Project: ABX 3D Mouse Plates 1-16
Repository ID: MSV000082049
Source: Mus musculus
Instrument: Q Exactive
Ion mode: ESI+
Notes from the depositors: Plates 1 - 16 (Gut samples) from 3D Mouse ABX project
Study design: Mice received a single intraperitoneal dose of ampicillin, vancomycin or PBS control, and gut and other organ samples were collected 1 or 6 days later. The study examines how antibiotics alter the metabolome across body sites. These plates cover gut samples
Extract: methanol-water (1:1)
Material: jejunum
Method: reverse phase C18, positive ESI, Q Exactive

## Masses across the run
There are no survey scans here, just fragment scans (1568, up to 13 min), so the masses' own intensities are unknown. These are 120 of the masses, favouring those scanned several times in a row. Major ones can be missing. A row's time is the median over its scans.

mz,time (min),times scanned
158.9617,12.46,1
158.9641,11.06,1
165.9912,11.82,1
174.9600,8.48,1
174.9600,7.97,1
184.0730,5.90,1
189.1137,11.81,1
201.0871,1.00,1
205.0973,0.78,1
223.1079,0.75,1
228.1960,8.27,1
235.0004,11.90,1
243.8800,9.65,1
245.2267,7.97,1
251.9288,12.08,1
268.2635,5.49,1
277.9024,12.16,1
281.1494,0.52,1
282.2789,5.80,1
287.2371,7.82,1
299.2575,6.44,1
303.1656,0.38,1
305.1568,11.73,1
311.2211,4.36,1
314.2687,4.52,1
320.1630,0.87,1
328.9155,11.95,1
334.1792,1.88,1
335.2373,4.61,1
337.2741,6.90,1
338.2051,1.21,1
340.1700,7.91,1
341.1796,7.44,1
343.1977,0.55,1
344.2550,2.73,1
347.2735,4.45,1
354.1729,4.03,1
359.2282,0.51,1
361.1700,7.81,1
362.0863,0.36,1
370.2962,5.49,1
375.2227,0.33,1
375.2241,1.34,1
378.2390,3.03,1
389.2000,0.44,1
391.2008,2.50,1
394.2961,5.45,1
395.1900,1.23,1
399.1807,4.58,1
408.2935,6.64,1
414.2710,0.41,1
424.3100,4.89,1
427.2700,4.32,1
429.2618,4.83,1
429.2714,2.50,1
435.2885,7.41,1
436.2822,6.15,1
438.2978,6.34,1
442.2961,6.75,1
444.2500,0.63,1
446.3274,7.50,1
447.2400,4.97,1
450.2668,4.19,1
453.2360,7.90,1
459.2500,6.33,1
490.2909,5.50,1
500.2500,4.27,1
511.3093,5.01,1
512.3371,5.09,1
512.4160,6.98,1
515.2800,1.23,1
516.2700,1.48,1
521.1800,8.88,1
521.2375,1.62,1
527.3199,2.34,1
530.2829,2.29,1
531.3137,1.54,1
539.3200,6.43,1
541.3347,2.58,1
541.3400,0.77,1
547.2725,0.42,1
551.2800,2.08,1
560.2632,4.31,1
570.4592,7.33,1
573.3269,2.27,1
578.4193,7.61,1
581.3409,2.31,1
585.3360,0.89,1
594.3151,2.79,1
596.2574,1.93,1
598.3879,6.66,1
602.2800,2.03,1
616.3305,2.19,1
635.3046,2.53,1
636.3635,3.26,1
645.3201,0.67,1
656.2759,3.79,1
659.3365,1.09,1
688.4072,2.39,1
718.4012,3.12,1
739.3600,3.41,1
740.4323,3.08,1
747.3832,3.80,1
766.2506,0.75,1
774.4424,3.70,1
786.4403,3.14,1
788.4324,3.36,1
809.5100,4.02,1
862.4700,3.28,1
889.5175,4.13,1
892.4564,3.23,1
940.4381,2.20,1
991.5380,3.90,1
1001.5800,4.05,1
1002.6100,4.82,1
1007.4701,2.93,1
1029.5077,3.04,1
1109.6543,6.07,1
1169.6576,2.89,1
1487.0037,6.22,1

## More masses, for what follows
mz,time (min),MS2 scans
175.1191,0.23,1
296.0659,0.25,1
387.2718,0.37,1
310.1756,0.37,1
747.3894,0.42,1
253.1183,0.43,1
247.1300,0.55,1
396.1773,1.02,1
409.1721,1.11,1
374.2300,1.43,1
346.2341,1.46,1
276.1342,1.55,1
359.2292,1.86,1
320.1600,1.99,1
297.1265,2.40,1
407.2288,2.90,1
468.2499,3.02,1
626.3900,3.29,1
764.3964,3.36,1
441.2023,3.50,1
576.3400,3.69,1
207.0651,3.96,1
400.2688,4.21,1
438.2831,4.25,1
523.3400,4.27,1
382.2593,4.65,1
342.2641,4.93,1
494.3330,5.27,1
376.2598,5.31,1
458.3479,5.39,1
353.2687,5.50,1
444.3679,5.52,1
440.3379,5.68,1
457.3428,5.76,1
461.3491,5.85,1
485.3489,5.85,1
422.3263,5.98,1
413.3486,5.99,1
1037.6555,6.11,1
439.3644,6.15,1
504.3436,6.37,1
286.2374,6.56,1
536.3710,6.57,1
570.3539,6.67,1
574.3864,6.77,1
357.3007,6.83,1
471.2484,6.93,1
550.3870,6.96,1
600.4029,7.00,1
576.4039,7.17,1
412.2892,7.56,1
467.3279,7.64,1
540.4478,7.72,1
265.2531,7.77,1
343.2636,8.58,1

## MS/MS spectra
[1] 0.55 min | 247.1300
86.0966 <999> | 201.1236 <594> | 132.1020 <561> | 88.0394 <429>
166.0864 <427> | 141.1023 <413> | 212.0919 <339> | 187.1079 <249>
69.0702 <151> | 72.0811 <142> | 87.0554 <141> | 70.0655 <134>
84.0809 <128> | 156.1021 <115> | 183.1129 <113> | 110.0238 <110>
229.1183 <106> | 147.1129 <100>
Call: [M+H]+, C10H18N2O5, N(C(=O)C(N)CC(=O)O)C(CC(C)C)C(=O)O, aspartylleucine [level 2] Regioisomers cannot be ruled out by MS2.
Annotated peaks:
m/z 229.1183 C10H17N2O4+
m/z 212.0919 C10H14NO4+
m/z 201.1236 C9H17N2O3+
m/z 187.1079 C8H15N2O3+
m/z 183.1129 C9H15N2O2+
m/z 166.0864 C9H12NO2+
m/z 156.1021 C8H14NO2+
m/z 141.1023 C7H13N2O+
m/z 132.1020 C6H14NO2+
m/z 110.0238 C5H4NO2+
m/z 88.0394 C3H6NO2+
m/z 87.0554 C3H7N2O+
m/z 86.0966 C5H12N+
m/z 84.0809 C5H10N+
m/z 72.0811 C4H10N+
m/z 70.0655 C4H8N+
m/z 69.0702 C5H9+

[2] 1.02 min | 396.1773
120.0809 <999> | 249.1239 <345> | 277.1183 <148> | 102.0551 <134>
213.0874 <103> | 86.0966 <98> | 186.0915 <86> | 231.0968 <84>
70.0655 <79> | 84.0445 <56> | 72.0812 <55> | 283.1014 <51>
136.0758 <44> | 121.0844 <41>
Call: [M+H]+ of C18H25N3O7; a weak lead is Phe-Glu-Thr, CC(O)C(NC(=O)C(CCC(=O)O)NC(=O)C(N)Cc1ccccc1)C(=O)O or something close to it.
Ranked candidates for C18H25N3O7 [M+H]+:
Phe-Glu-Thr, CC(O)C(NC(=O)C(CCC(=O)O)NC(=O)C(N)Cc1ccccc1)C(=O)O (40%)
Glu-Phe-Thr, CC(O)C(NC(=O)C(Cc1ccccc1)NC(=O)C(N)CCC(=O)O)C(=O)O (20%)
not listed (40%)
Annotated peaks:
m/z 277.1183 C14H17N2O4+
m/z 249.1239 C13H17N2O3+
m/z 213.0874 C9H13N2O4+
m/z 186.0915 C12H12NO+
m/z 136.0758 C8H10NO+
m/z 120.0809 C8H10N+
m/z 102.0551 C4H8NO2+
m/z 86.0966 C5H12N+
m/z 84.0445 C4H6NO+
m/z 72.0812 C4H10N+
m/z 70.0655 C4H8N+

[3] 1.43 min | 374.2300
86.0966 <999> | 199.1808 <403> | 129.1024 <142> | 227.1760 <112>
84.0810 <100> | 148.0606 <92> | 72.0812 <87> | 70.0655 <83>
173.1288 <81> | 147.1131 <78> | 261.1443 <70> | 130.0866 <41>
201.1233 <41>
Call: [M+H]+ of C17H31N3O6; a weak lead is Ile-Ile-Glu, CCC(C)C(N)C(=O)NC(C(=O)NC(CCC(=O)O)C(=O)O)C(C)CC or something close to it.
Ranked candidates for C17H31N3O6 [M+H]+:
Ile-Ile-Glu, CCC(C)C(N)C(=O)NC(C(=O)NC(CCC(=O)O)C(=O)O)C(C)CC (16%)
Leu-Leu-Glu, CC(C)CC(N)C(=O)NC(CC(C)C)C(=O)NC(CCC(=O)O)C(=O)O (10%)
Ile-Leu-Glu, CCC(C)C(N)C(=O)NC(CC(C)C)C(=O)NC(CCC(=O)O)C(=O)O (7%)
Leu-Ile-Glu, CCC(C)C(NC(=O)C(N)CC(C)C)C(=O)NC(CCC(=O)O)C(=O)O (5%)
not listed (62%)
Annotated peaks:
m/z 261.1443 C11H21N2O5+
m/z 227.1760 C12H23N2O2+
m/z 201.1233 C9H17N2O3+
m/z 199.1808 C11H23N2O+
m/z 173.1288 C8H17N2O2+
m/z 148.0606 C5H10NO4+
m/z 147.1131 C6H15N2O2+
m/z 130.0866 C6H12NO2+
m/z 86.0966 C5H12N+
m/z 84.0810 C5H10N+
m/z 72.0812 C4H10N+
m/z 70.0655 C4H8N+

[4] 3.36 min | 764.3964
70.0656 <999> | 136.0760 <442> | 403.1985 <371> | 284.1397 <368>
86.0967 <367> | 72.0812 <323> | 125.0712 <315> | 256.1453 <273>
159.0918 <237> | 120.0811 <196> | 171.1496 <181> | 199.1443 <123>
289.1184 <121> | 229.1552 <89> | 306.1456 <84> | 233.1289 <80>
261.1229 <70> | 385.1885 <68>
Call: [M+H]+ of C39H53N7O9; probably CC(C)C(N)C(=O)NC(C(=O)NC(Cc1ccc(O)cc1)C(=O)N1CCCC1C(=O)NC(Cc1c[nH]c2ccccc12)C(=O)NC(C(=O)O)C(C)O)C(C)C or a near isomer.
Annotated peaks:
m/z 385.1885 C20H25N4O4+
m/z 289.1184 C15H17N2O4+
m/z 284.1397 C16H18N3O2+
m/z 261.1229 C14H17N2O3+
m/z 256.1453 C15H18N3O+
m/z 233.1289 C13H17N2O2+
m/z 229.1552 C11H21N2O3+
m/z 199.1443 C10H19N2O2+
m/z 171.1496 C9H19N2O+
m/z 159.0918 C10H11N2+
m/z 136.0760 C8H10NO+
m/z 125.0712 C6H9N2O+
m/z 120.0811 C8H10N+
m/z 86.0967 C5H12N+
m/z 72.0812 C4H10N+
m/z 70.0656 C4H8N+

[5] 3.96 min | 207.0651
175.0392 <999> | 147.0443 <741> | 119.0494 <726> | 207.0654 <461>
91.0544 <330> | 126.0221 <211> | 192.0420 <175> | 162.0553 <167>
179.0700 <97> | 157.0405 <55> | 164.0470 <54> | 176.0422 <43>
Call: Sinapic acid, C11H12O5, [M+H-H2O]+, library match (level 2). SMILES COc1cc(C=CC(=O)O)cc(OC)c1O.
Annotated peaks:
m/z 207.0654 precursor
m/z 192.0420 C10H8O4+•
m/z 179.0700 C10H11O3+
m/z 175.0392 C10H7O3+
m/z 147.0443 C9H7O2+ coumaroyl acylium
m/z 119.0494 C8H7O+
m/z 91.0544 C7H7+ benzyl/tropylium

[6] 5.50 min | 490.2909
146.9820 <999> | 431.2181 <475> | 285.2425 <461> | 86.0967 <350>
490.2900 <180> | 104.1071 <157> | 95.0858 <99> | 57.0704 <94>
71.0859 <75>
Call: Tentatively the lipid LPC 14:0 (C22H46NO7P, [M+Na]+).
Annotated peaks:
m/z 490.2900 precursor
m/z 431.2181 C19H37NaO7P+
m/z 285.2425 C17H33O3+
m/z 146.9820 C2H5NaO4P+
m/z 104.1071 C5H14NO+
m/z 95.0858 C7H11+
m/z 86.0967 C5H12N+
m/z 71.0859 C5H11+
m/z 57.0704 C4H9+

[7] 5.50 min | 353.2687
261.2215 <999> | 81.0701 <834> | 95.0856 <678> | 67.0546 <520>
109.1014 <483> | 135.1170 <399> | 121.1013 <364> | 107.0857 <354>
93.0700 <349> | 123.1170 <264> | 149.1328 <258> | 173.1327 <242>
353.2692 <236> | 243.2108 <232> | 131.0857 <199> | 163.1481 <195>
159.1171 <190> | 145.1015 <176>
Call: Tentatively the lipid MG 18:3 (C21H36O4, [M+H]+).
Annotated peaks:
m/z 353.2692 precursor
m/z 261.2215 C18H29O+
m/z 243.2108 C18H27+
m/z 173.1327 C13H17+
m/z 163.1481 C12H19+
m/z 159.1171 C12H15+
m/z 149.1328 C11H17+
m/z 145.1015 C11H13+
m/z 135.1170 C10H15+
m/z 131.0857 C10H11+
m/z 123.1170 C9H15+
m/z 121.1013 C9H13+
m/z 109.1014 C8H13+
m/z 107.0857 C8H11+
m/z 95.0856 C7H11+
m/z 93.0700 C7H9+
m/z 81.0701 C6H9+
m/z 67.0546 C5H7+

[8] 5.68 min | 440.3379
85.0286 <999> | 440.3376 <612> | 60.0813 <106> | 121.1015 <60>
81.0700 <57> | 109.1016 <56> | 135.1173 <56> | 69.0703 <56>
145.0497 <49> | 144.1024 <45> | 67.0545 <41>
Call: [M+H]+ of CAR 18:2;O, C25H45NO5 (rule-based lipid annotation).
Annotated peaks:
m/z 440.3376 precursor
m/z 145.0497 C6H9O4+
m/z 144.1024 C7H14NO2+
m/z 135.1173 C10H15+
m/z 121.1015 C9H13+
m/z 109.1016 C8H13+
m/z 85.0286 C4H5O2+
m/z 81.0700 C6H9+
m/z 69.0703 C5H9+
m/z 67.0545 C5H7+
m/z 60.0813 C3H10N+

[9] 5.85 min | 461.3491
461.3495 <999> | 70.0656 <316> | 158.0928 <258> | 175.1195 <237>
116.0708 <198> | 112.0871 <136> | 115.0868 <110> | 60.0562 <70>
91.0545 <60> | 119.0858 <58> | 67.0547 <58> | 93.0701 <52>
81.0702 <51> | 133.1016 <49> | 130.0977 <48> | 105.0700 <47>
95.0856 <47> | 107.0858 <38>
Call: Probably FA 20:4 amide of arginine, C26H44N4O3, as [M+H]+.
Annotated peaks:
m/z 461.3495 precursor
m/z 175.1195 C6H15N4O2+
m/z 158.0928 C6H12N3O2+
m/z 133.1016 C10H13+
m/z 130.0977 C5H12N3O+
m/z 119.0858 C9H11+
m/z 116.0708 C5H10NO2+
m/z 115.0868 C5H11N2O+
m/z 112.0871 C5H10N3+
m/z 107.0858 C8H11+
m/z 105.0700 C8H9+
m/z 95.0856 C7H11+
m/z 93.0701 C7H9+
m/z 91.0545 C7H7+
m/z 81.0702 C6H9+
m/z 70.0656 C4H8N+
m/z 67.0547 C5H7+

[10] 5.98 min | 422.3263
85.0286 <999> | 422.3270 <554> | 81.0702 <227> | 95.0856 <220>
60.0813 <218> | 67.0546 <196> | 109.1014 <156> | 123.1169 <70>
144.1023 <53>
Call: acylcarnitine; CAR 18:3; C25H43NO4; [M+H]+. Double-bond position and branching are not determined.
Annotated peaks:
m/z 422.3270 precursor
m/z 144.1023 C7H14NO2+
m/z 123.1169 C9H15+
m/z 109.1014 C8H13+
m/z 95.0856 C7H11+
m/z 85.0286 C4H5O2+
m/z 81.0702 C6H9+
m/z 67.0546 C5H7+
m/z 60.0813 C3H10N+

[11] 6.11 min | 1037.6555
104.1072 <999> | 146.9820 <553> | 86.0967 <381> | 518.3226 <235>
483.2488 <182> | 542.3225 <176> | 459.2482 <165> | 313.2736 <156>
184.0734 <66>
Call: Tentatively the lipid LPC 17:1 or its isomer PC O-17:1 (C25H50NO7P, [2M+Na]+). This ion alone may not settle the call.
Annotated peaks:
m/z 146.9820 C2H5NaO4P+
m/z 104.1072 C5H14NO+
m/z 86.0967 C5H12N+

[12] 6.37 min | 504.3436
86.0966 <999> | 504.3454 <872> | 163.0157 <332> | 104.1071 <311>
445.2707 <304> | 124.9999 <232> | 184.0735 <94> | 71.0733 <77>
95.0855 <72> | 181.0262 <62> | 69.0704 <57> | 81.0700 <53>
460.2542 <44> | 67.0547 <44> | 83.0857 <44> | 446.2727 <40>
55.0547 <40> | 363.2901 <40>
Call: Tentatively the lipid LPC O-16:0 (C24H52NO6P, [M+Na]+). This ion alone may not settle the call.
Annotated peaks:
m/z 504.3454 precursor
m/z 445.2707 C21H43NaO6P+
m/z 363.2901 C23H39O3+
m/z 104.1071 C5H14NO+
m/z 95.0855 C7H11+
m/z 86.0966 C5H12N+
m/z 83.0857 C6H11+
m/z 81.0700 C6H9+
m/z 69.0704 C5H9+
m/z 67.0547 C5H7+
m/z 55.0547 C4H7+

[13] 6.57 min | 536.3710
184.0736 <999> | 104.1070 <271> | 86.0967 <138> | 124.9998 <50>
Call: lysophosphatidylcholine; LPC 19:1; C27H54NO7P; [M+H]+. The chain is known only by its carbons and double bonds.
Annotated peaks:
m/z 184.0736 C5H15NO4P+
m/z 124.9998 C2H6O4P+
m/z 104.1070 C5H14NO+
m/z 86.0967 C5H12N+

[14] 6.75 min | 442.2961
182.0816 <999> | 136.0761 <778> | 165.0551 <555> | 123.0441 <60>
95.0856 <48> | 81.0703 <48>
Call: Level 3: C27H39NO4 | [M+H]+ | FA 18:3 amide of tyrosine or isomer. The chain is known only by its carbons and double bonds.
Annotated peaks:
m/z 182.0816 C9H12NO3+
m/z 165.0551 C9H9O3+
m/z 136.0761 C8H10NO+
m/z 123.0441 C7H7O2+
m/z 95.0856 C7H11+
m/z 81.0703 C6H9+

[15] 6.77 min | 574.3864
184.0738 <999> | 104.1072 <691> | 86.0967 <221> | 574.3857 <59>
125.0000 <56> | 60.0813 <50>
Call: lysophosphatidylcholine; LPC 22:3; C30H56NO7P; [M+H]+.
Annotated peaks:
m/z 574.3857 precursor
m/z 184.0738 C5H15NO4P+
m/z 125.0000 C2H6O4P+
m/z 104.1072 C5H14NO+
m/z 86.0967 C5H12N+
m/z 60.0813 C3H10N+

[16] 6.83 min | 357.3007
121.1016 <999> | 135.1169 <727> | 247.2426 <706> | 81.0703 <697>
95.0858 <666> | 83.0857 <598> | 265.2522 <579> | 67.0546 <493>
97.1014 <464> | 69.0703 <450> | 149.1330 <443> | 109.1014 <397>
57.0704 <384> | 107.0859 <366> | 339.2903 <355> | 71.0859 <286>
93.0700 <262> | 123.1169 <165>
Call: Tentatively the lipid MG 18:1 (C21H40O4, [M+H]+).
Annotated peaks:
m/z 339.2903 C21H39O3+
m/z 265.2522 C18H33O+
m/z 247.2426 C18H31+
m/z 149.1330 C11H17+
m/z 135.1169 C10H15+
m/z 123.1169 C9H15+
m/z 121.1016 C9H13+
m/z 109.1014 C8H13+
m/z 107.0859 C8H11+
m/z 97.1014 C7H13+
m/z 95.0858 C7H11+
m/z 93.0700 C7H9+
m/z 83.0857 C6H11+
m/z 81.0703 C6H9+
m/z 71.0859 C5H11+
m/z 69.0703 C5H9+
m/z 67.0546 C5H7+
m/z 57.0704 C4H9+

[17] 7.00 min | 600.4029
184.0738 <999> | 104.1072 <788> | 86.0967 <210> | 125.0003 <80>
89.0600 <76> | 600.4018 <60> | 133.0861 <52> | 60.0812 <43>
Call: [M+H]+ of LPC 24:4, C32H58NO7P (rule-based lipid annotation).
Annotated peaks:
m/z 600.4018 precursor
m/z 184.0738 C5H15NO4P+
m/z 125.0003 C2H6O4P+
m/z 104.1072 C5H14NO+
m/z 86.0967 C5H12N+
m/z 60.0812 C3H10N+

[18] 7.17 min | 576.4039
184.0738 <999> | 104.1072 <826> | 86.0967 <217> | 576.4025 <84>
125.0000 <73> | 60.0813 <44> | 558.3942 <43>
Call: [M+H]+ of LPC 22:2, C30H58NO7P (rule-based lipid annotation). Double-bond position and branching are not determined.
Annotated peaks:
m/z 576.4025 precursor
m/z 558.3942 C30H57NO6P+
m/z 184.0738 C5H15NO4P+
m/z 125.0000 C2H6O4P+
m/z 104.1072 C5H14NO+
m/z 86.0967 C5H12N+
m/z 60.0813 C3H10N+

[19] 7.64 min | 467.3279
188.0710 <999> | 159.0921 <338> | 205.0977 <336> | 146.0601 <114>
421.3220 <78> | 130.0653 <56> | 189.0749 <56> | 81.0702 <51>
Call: Tentatively the lipid FA 18:2 amide of tryptophan (C29H42N2O3, [M+H]+).
Annotated peaks:
m/z 421.3220 C28H41N2O+
m/z 205.0977 C11H13N2O2+
m/z 188.0710 C11H10NO2+
m/z 159.0921 C10H11N2+
m/z 146.0601 C9H8NO+
m/z 130.0653 C9H8N+
m/z 81.0702 C6H9+

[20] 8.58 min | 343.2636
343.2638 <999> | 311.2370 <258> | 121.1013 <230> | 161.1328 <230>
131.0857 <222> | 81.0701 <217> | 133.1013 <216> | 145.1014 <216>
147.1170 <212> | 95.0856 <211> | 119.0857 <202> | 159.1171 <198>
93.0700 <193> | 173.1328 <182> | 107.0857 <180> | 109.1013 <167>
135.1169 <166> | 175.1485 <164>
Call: Tentatively the lipid FA 22:6 methyl ester (C23H34O2, [M+H]+).
Annotated peaks:
m/z 343.2638 precursor
m/z 311.2370 C22H31O+
m/z 175.1485 C13H19+
m/z 173.1328 C13H17+
m/z 161.1328 C12H17+
m/z 159.1171 C12H15+
m/z 147.1170 C11H15+
m/z 145.1014 C11H13+
m/z 135.1169 C10H15+
m/z 133.1013 C10H13+
m/z 131.0857 C10H11+
m/z 121.1013 C9H13+
m/z 119.0857 C9H11+
m/z 109.1013 C8H13+
m/z 107.0857 C8H11+
m/z 95.0856 C7H11+
m/z 93.0700 C7H9+
m/z 81.0701 C6H9+

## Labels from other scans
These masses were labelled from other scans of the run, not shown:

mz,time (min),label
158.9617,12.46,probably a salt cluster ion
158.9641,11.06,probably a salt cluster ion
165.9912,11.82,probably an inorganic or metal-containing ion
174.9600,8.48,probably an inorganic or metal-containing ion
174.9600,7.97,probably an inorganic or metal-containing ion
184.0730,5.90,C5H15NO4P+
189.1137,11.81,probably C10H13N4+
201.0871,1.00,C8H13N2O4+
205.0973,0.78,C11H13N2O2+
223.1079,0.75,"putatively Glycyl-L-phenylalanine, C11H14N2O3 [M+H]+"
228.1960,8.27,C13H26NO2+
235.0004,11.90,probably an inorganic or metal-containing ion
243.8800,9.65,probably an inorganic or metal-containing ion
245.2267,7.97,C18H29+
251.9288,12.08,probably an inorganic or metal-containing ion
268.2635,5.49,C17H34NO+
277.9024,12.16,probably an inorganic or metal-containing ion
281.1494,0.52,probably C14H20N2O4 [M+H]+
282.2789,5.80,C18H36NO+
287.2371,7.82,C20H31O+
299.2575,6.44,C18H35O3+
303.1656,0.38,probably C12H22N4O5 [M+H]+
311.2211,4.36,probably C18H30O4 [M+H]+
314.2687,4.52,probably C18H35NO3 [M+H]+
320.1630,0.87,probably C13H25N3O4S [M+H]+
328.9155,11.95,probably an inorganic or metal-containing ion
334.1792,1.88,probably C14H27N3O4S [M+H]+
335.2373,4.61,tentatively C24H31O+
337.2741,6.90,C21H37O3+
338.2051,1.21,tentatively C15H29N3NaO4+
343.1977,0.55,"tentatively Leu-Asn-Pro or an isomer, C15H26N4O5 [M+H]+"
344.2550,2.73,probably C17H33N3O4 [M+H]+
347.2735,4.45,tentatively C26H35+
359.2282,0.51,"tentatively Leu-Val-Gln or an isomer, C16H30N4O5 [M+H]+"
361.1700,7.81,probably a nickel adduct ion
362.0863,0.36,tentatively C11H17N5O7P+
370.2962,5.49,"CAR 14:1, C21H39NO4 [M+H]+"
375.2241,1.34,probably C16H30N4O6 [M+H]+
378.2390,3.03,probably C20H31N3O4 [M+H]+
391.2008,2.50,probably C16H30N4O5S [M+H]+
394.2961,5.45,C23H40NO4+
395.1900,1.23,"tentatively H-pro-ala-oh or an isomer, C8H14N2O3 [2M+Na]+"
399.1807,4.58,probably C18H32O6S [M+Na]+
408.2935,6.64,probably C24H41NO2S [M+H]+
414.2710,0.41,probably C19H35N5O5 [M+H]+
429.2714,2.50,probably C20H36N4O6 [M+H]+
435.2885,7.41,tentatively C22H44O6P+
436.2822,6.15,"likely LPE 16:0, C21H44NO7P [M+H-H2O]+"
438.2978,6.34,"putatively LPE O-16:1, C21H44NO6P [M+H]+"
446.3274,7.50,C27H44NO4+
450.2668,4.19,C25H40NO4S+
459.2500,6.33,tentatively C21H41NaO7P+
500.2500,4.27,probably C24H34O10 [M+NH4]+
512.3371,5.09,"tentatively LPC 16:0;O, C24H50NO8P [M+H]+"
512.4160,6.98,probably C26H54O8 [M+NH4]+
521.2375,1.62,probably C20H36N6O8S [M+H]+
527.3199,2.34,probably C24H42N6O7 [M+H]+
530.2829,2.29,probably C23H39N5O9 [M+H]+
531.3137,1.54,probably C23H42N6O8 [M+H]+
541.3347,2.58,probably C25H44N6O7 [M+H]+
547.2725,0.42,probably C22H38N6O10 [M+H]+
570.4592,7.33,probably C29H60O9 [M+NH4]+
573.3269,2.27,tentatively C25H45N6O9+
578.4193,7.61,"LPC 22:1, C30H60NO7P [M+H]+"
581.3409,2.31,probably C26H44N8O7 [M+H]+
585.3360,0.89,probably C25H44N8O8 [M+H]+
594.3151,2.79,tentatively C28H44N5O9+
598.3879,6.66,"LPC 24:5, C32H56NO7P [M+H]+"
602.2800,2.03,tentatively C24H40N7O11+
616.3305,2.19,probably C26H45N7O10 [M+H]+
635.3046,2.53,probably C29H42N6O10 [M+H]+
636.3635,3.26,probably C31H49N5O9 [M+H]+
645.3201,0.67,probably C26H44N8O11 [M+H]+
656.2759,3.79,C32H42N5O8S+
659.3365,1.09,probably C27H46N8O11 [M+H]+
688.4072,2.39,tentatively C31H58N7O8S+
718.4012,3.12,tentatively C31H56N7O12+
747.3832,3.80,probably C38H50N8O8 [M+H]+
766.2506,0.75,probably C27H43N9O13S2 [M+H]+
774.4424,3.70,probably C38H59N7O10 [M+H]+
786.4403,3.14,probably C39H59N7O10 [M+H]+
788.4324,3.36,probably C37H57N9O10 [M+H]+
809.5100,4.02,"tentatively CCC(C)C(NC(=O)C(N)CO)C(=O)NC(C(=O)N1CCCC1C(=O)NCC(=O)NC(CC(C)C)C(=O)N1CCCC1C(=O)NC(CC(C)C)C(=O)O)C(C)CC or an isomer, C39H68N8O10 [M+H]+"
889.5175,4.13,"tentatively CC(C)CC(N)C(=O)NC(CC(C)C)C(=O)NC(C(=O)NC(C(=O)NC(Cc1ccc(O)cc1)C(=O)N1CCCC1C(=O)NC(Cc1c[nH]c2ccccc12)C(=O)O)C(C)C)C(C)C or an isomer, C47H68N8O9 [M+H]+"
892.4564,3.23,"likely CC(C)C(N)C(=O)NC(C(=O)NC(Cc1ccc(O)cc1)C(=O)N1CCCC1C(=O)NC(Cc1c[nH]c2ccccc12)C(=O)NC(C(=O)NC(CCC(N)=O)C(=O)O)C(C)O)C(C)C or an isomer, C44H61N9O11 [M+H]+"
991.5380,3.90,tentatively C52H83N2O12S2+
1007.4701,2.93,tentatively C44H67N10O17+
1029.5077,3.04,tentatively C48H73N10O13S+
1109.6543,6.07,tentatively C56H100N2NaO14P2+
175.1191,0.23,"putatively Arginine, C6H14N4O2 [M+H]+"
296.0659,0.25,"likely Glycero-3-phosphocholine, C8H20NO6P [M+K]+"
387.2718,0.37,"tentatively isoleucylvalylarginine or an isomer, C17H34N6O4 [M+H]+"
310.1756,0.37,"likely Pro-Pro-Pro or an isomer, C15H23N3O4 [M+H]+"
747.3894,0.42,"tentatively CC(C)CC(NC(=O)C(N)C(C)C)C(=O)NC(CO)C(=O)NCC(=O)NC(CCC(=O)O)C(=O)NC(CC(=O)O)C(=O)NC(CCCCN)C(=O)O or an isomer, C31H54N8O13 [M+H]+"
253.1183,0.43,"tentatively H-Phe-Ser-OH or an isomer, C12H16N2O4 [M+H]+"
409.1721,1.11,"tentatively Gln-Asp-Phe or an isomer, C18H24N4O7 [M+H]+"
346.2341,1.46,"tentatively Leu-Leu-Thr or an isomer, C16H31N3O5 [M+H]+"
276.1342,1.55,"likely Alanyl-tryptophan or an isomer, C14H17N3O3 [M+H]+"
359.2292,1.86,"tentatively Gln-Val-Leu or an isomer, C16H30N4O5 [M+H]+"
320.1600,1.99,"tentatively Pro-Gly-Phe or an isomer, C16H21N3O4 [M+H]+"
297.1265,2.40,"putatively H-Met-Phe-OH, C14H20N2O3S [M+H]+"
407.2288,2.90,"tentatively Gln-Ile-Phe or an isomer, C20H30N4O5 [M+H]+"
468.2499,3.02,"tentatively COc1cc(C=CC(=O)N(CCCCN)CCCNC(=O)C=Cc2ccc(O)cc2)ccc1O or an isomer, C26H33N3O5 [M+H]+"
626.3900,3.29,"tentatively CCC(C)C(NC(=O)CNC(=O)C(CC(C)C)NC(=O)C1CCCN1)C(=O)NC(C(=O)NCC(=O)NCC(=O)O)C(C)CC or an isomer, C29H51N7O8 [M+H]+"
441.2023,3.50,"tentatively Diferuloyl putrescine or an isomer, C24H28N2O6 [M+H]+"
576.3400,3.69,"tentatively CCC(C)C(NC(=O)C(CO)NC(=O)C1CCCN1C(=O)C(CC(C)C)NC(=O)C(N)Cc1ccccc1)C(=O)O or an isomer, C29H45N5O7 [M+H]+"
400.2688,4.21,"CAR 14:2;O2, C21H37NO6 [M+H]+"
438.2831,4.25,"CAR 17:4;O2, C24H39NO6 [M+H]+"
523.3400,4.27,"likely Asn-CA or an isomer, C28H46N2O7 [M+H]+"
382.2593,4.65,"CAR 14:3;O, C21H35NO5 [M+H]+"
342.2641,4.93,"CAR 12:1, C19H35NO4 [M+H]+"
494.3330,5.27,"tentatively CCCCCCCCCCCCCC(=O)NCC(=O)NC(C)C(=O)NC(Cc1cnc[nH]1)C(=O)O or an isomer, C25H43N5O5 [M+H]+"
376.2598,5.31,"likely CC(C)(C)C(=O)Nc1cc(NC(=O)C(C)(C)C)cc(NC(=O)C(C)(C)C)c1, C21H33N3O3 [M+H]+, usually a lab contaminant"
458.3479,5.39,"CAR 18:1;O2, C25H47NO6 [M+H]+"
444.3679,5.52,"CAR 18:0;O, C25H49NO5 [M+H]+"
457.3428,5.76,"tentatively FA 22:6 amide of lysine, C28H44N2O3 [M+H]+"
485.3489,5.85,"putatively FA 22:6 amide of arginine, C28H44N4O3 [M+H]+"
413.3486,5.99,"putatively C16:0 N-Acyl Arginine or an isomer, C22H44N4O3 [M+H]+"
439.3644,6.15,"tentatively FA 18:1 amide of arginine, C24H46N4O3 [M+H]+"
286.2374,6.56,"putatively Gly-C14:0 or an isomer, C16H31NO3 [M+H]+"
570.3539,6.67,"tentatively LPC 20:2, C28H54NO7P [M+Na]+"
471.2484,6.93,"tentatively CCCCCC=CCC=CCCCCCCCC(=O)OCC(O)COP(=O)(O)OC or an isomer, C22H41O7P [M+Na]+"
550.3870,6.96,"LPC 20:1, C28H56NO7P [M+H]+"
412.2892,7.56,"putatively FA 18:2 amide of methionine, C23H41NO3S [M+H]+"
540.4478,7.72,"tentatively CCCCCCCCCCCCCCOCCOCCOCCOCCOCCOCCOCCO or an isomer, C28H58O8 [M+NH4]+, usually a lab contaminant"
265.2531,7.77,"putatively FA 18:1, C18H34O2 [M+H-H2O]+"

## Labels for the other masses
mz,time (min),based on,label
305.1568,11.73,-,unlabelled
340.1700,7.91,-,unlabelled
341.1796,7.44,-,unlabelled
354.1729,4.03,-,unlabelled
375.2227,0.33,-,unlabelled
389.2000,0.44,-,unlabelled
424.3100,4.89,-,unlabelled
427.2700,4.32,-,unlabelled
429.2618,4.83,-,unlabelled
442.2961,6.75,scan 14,"tentatively FA 18:3 amide of tyrosine or an isomer, C27H39NO4 [M+H]+"
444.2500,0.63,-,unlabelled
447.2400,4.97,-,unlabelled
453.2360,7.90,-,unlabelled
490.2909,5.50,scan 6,"tentatively LPC 14:0, C22H46NO7P [M+Na]+"
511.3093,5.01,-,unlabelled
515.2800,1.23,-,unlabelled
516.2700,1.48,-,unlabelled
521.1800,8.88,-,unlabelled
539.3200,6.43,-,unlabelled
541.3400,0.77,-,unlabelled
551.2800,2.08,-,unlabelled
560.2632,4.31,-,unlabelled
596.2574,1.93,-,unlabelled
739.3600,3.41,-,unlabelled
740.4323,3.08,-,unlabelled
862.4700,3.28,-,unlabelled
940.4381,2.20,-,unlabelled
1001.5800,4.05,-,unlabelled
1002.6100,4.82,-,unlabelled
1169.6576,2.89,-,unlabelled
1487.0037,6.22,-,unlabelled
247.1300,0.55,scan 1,"putatively aspartylleucine or an isomer, C10H18N2O5 [M+H]+"
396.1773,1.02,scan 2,"tentatively Phe-Glu-Thr or an isomer, C18H25N3O7 [M+H]+"
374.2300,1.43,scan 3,"tentatively Ile-Ile-Glu or an isomer, C17H31N3O6 [M+H]+"
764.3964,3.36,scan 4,"likely CC(C)C(N)C(=O)NC(C(=O)NC(Cc1ccc(O)cc1)C(=O)N1CCCC1C(=O)NC(Cc1c[nH]c2ccccc12)C(=O)NC(C(=O)O)C(C)O)C(C)C or an isomer, C39H53N7O9 [M+H]+"
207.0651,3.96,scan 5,"putatively Sinapic acid, C11H12O5 [M+H-H2O]+"
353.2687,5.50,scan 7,"tentatively MG 18:3, C21H36O4 [M+H]+"
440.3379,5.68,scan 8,"CAR 18:2;O, C25H45NO5 [M+H]+"
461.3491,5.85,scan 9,"likely FA 20:4 amide of arginine, C26H44N4O3 [M+H]+"
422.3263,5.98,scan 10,"CAR 18:3, C25H43NO4 [M+H]+"
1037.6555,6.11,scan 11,"tentatively LPC 17:1 or its isomer PC O-17:1, C25H50NO7P [2M+Na]+"
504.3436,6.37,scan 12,"tentatively LPC O-16:0, C24H52NO6P [M+Na]+"
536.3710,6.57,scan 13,"LPC 19:1, C27H54NO7P [M+H]+"
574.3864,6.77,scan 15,"LPC 22:3, C30H56NO7P [M+H]+"
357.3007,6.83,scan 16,"tentatively MG 18:1, C21H40O4 [M+H]+"
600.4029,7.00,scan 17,"LPC 24:4, C32H58NO7P [M+H]+"
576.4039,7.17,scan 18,"LPC 22:2, C30H58NO7P [M+H]+"
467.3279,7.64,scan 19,"tentatively FA 18:2 amide of tryptophan, C29H42N2O3 [M+H]+"
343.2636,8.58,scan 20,"tentatively FA 22:6 methyl ester, C23H34O2 [M+H]+"

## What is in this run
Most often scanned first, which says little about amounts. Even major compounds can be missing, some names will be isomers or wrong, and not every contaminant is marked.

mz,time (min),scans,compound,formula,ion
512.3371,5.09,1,tentatively LPC 16:0;O,C24H50NO8P,[M+H]+
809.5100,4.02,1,tentatively CCC(C)C(NC(=O)C(N)CO)C(=O)NC(C(=O)N1CCCC1C(=O)NCC(=O)NC(CC(C)C)C(=O)N1CCCC1C(=O)NC(CC(C)C)C(=O)O)C(C)CC or an isomer,C39H68N8O10,[M+H]+
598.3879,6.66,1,LPC 24:5,C32H56NO7P,[M+H]+
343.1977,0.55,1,tentatively Leu-Asn-Pro or an isomer,C15H26N4O5,[M+H]+
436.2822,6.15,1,likely LPE 16:0,C21H44NO7P,[M+H-H2O]+
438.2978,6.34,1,putatively LPE O-16:1,C21H44NO6P,[M+H]+
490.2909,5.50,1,tentatively LPC 14:0,C22H46NO7P,[M+Na]+
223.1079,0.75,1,putatively Glycyl-L-phenylalanine,C11H14N2O3,[M+H]+
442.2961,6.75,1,tentatively FA 18:3 amide of tyrosine or an isomer,C27H39NO4,[M+H]+
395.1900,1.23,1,tentatively H-pro-ala-oh or an isomer,C8H14N2O3,[2M+Na]+
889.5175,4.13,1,tentatively CC(C)CC(N)C(=O)NC(CC(C)C)C(=O)NC(C(=O)NC(C(=O)NC(Cc1ccc(O)cc1)C(=O)N1CCCC1C(=O)NC(Cc1c[nH]c2ccccc12)C(=O)O)C(C)C)C(C)C or an isomer,C47H68N8O9,[M+H]+
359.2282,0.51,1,tentatively Leu-Val-Gln or an isomer,C16H30N4O5,[M+H]+
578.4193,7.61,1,LPC 22:1,C30H60NO7P,[M+H]+
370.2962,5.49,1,CAR 14:1,C21H39NO4,[M+H]+
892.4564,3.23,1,likely CC(C)C(N)C(=O)NC(C(=O)NC(Cc1ccc(O)cc1)C(=O)N1CCCC1C(=O)NC(Cc1c[nH]c2ccccc12)C(=O)NC(C(=O)NC(CCC(N)=O)C(=O)O)C(C)O)C(C)C or an isomer,C44H61N9O11,[M+H]+
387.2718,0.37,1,tentatively isoleucylvalylarginine or an isomer,C17H34N6O4,[M+H]+
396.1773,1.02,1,tentatively Phe-Glu-Thr or an isomer,C18H25N3O7,[M+H]+
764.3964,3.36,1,likely CC(C)C(N)C(=O)NC(C(=O)NC(Cc1ccc(O)cc1)C(=O)N1CCCC1C(=O)NC(Cc1c[nH]c2ccccc12)C(=O)NC(C(=O)O)C(C)O)C(C)C or an isomer,C39H53N7O9,[M+H]+
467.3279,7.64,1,tentatively FA 18:2 amide of tryptophan,C29H42N2O3,[M+H]+
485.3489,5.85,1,putatively FA 22:6 amide of arginine,C28H44N4O3,[M+H]+
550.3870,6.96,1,LPC 20:1,C28H56NO7P,[M+H]+
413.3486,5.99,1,putatively C16:0 N-Acyl Arginine or an isomer,C22H44N4O3,[M+H]+
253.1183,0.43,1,tentatively H-Phe-Ser-OH or an isomer,C12H16N2O4,[M+H]+
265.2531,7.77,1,putatively FA 18:1,C18H34O2,[M+H-H2O]+
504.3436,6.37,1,tentatively LPC O-16:0,C24H52NO6P,[M+Na]+
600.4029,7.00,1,LPC 24:4,C32H58NO7P,[M+H]+
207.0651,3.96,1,putatively Sinapic acid,C11H12O5,[M+H-H2O]+
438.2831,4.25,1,CAR 17:4;O2,C24H39NO6,[M+H]+
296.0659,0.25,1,likely Glycero-3-phosphocholine,C8H20NO6P,[M+K]+
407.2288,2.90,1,tentatively Gln-Ile-Phe or an isomer,C20H30N4O5,[M+H]+
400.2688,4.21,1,CAR 14:2;O2,C21H37NO6,[M+H]+
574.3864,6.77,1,LPC 22:3,C30H56NO7P,[M+H]+
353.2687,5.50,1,tentatively MG 18:3,C21H36O4,[M+H]+
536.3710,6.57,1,LPC 19:1,C27H54NO7P,[M+H]+
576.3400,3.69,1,tentatively CCC(C)C(NC(=O)C(CO)NC(=O)C1CCCN1C(=O)C(CC(C)C)NC(=O)C(N)Cc1ccccc1)C(=O)O or an isomer,C29H45N5O7,[M+H]+
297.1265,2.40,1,putatively H-Met-Phe-OH,C14H20N2O3S,[M+H]+
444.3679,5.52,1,CAR 18:0;O,C25H49NO5,[M+H]+
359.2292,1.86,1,tentatively Gln-Val-Leu or an isomer,C16H30N4O5,[M+H]+
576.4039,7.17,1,LPC 22:2,C30H58NO7P,[M+H]+
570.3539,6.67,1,tentatively LPC 20:2,C28H54NO7P,[M+Na]+
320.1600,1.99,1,tentatively Pro-Gly-Phe or an isomer,C16H21N3O4,[M+H]+
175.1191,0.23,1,putatively Arginine,C6H14N4O2,[M+H]+
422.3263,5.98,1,CAR 18:3,C25H43NO4,[M+H]+
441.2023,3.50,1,tentatively Diferuloyl putrescine or an isomer,C24H28N2O6,[M+H]+
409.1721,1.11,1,tentatively Gln-Asp-Phe or an isomer,C18H24N4O7,[M+H]+
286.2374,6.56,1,putatively Gly-C14:0 or an isomer,C16H31NO3,[M+H]+
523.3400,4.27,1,likely Asn-CA or an isomer,C28H46N2O7,[M+H]+
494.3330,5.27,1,tentatively CCCCCCCCCCCCCC(=O)NCC(=O)NC(C)C(=O)NC(Cc1cnc[nH]1)C(=O)O or an isomer,C25H43N5O5,[M+H]+
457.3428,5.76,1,tentatively FA 22:6 amide of lysine,C28H44N2O3,[M+H]+
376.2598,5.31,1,"likely CC(C)(C)C(=O)Nc1cc(NC(=O)C(C)(C)C)cc(NC(=O)C(C)(C)C)c1, usually a lab contaminant",C21H33N3O3,[M+H]+
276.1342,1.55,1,likely Alanyl-tryptophan or an isomer,C14H17N3O3,[M+H]+
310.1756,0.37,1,likely Pro-Pro-Pro or an isomer,C15H23N3O4,[M+H]+
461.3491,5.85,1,likely FA 20:4 amide of arginine,C26H44N4O3,[M+H]+
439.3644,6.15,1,tentatively FA 18:1 amide of arginine,C24H46N4O3,[M+H]+
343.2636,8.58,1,tentatively FA 22:6 methyl ester,C23H34O2,[M+H]+
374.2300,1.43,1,tentatively Ile-Ile-Glu or an isomer,C17H31N3O6,[M+H]+
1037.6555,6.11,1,tentatively LPC 17:1 or its isomer PC O-17:1,C25H50NO7P,[2M+Na]+
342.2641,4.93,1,CAR 12:1,C19H35NO4,[M+H]+
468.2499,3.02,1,tentatively COc1cc(C=CC(=O)N(CCCCN)CCCNC(=O)C=Cc2ccc(O)cc2)ccc1O or an isomer,C26H33N3O5,[M+H]+
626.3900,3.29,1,tentatively CCC(C)C(NC(=O)CNC(=O)C(CC(C)C)NC(=O)C1CCCN1)C(=O)NC(C(=O)NCC(=O)NCC(=O)O)C(C)CC or an isomer,C29H51N7O8,[M+H]+
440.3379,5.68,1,CAR 18:2;O,C25H45NO5,[M+H]+
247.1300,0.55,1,putatively aspartylleucine or an isomer,C10H18N2O5,[M+H]+
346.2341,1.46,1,tentatively Leu-Leu-Thr or an isomer,C16H31N3O5,[M+H]+
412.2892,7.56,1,putatively FA 18:2 amide of methionine,C23H41NO3S,[M+H]+
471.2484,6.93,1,tentatively CCCCCC=CCC=CCCCCCCCC(=O)OCC(O)COP(=O)(O)OC or an isomer,C22H41O7P,[M+Na]+
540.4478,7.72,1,"tentatively CCCCCCCCCCCCCCOCCOCCOCCOCCOCCOCCOCCO or an isomer, usually a lab contaminant",C28H58O8,[M+NH4]+
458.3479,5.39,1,CAR 18:1;O2,C25H47NO6,[M+H]+
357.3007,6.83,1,tentatively MG 18:1,C21H40O4,[M+H]+
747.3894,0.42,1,tentatively CC(C)CC(NC(=O)C(N)C(C)C)C(=O)NC(CO)C(=O)NCC(=O)NC(CCC(=O)O)C(=O)NC(CC(=O)O)C(=O)NC(CCCCN)C(=O)O or an isomer,C31H54N8O13,[M+H]+
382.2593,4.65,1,CAR 14:3;O,C21H35NO5,[M+H]+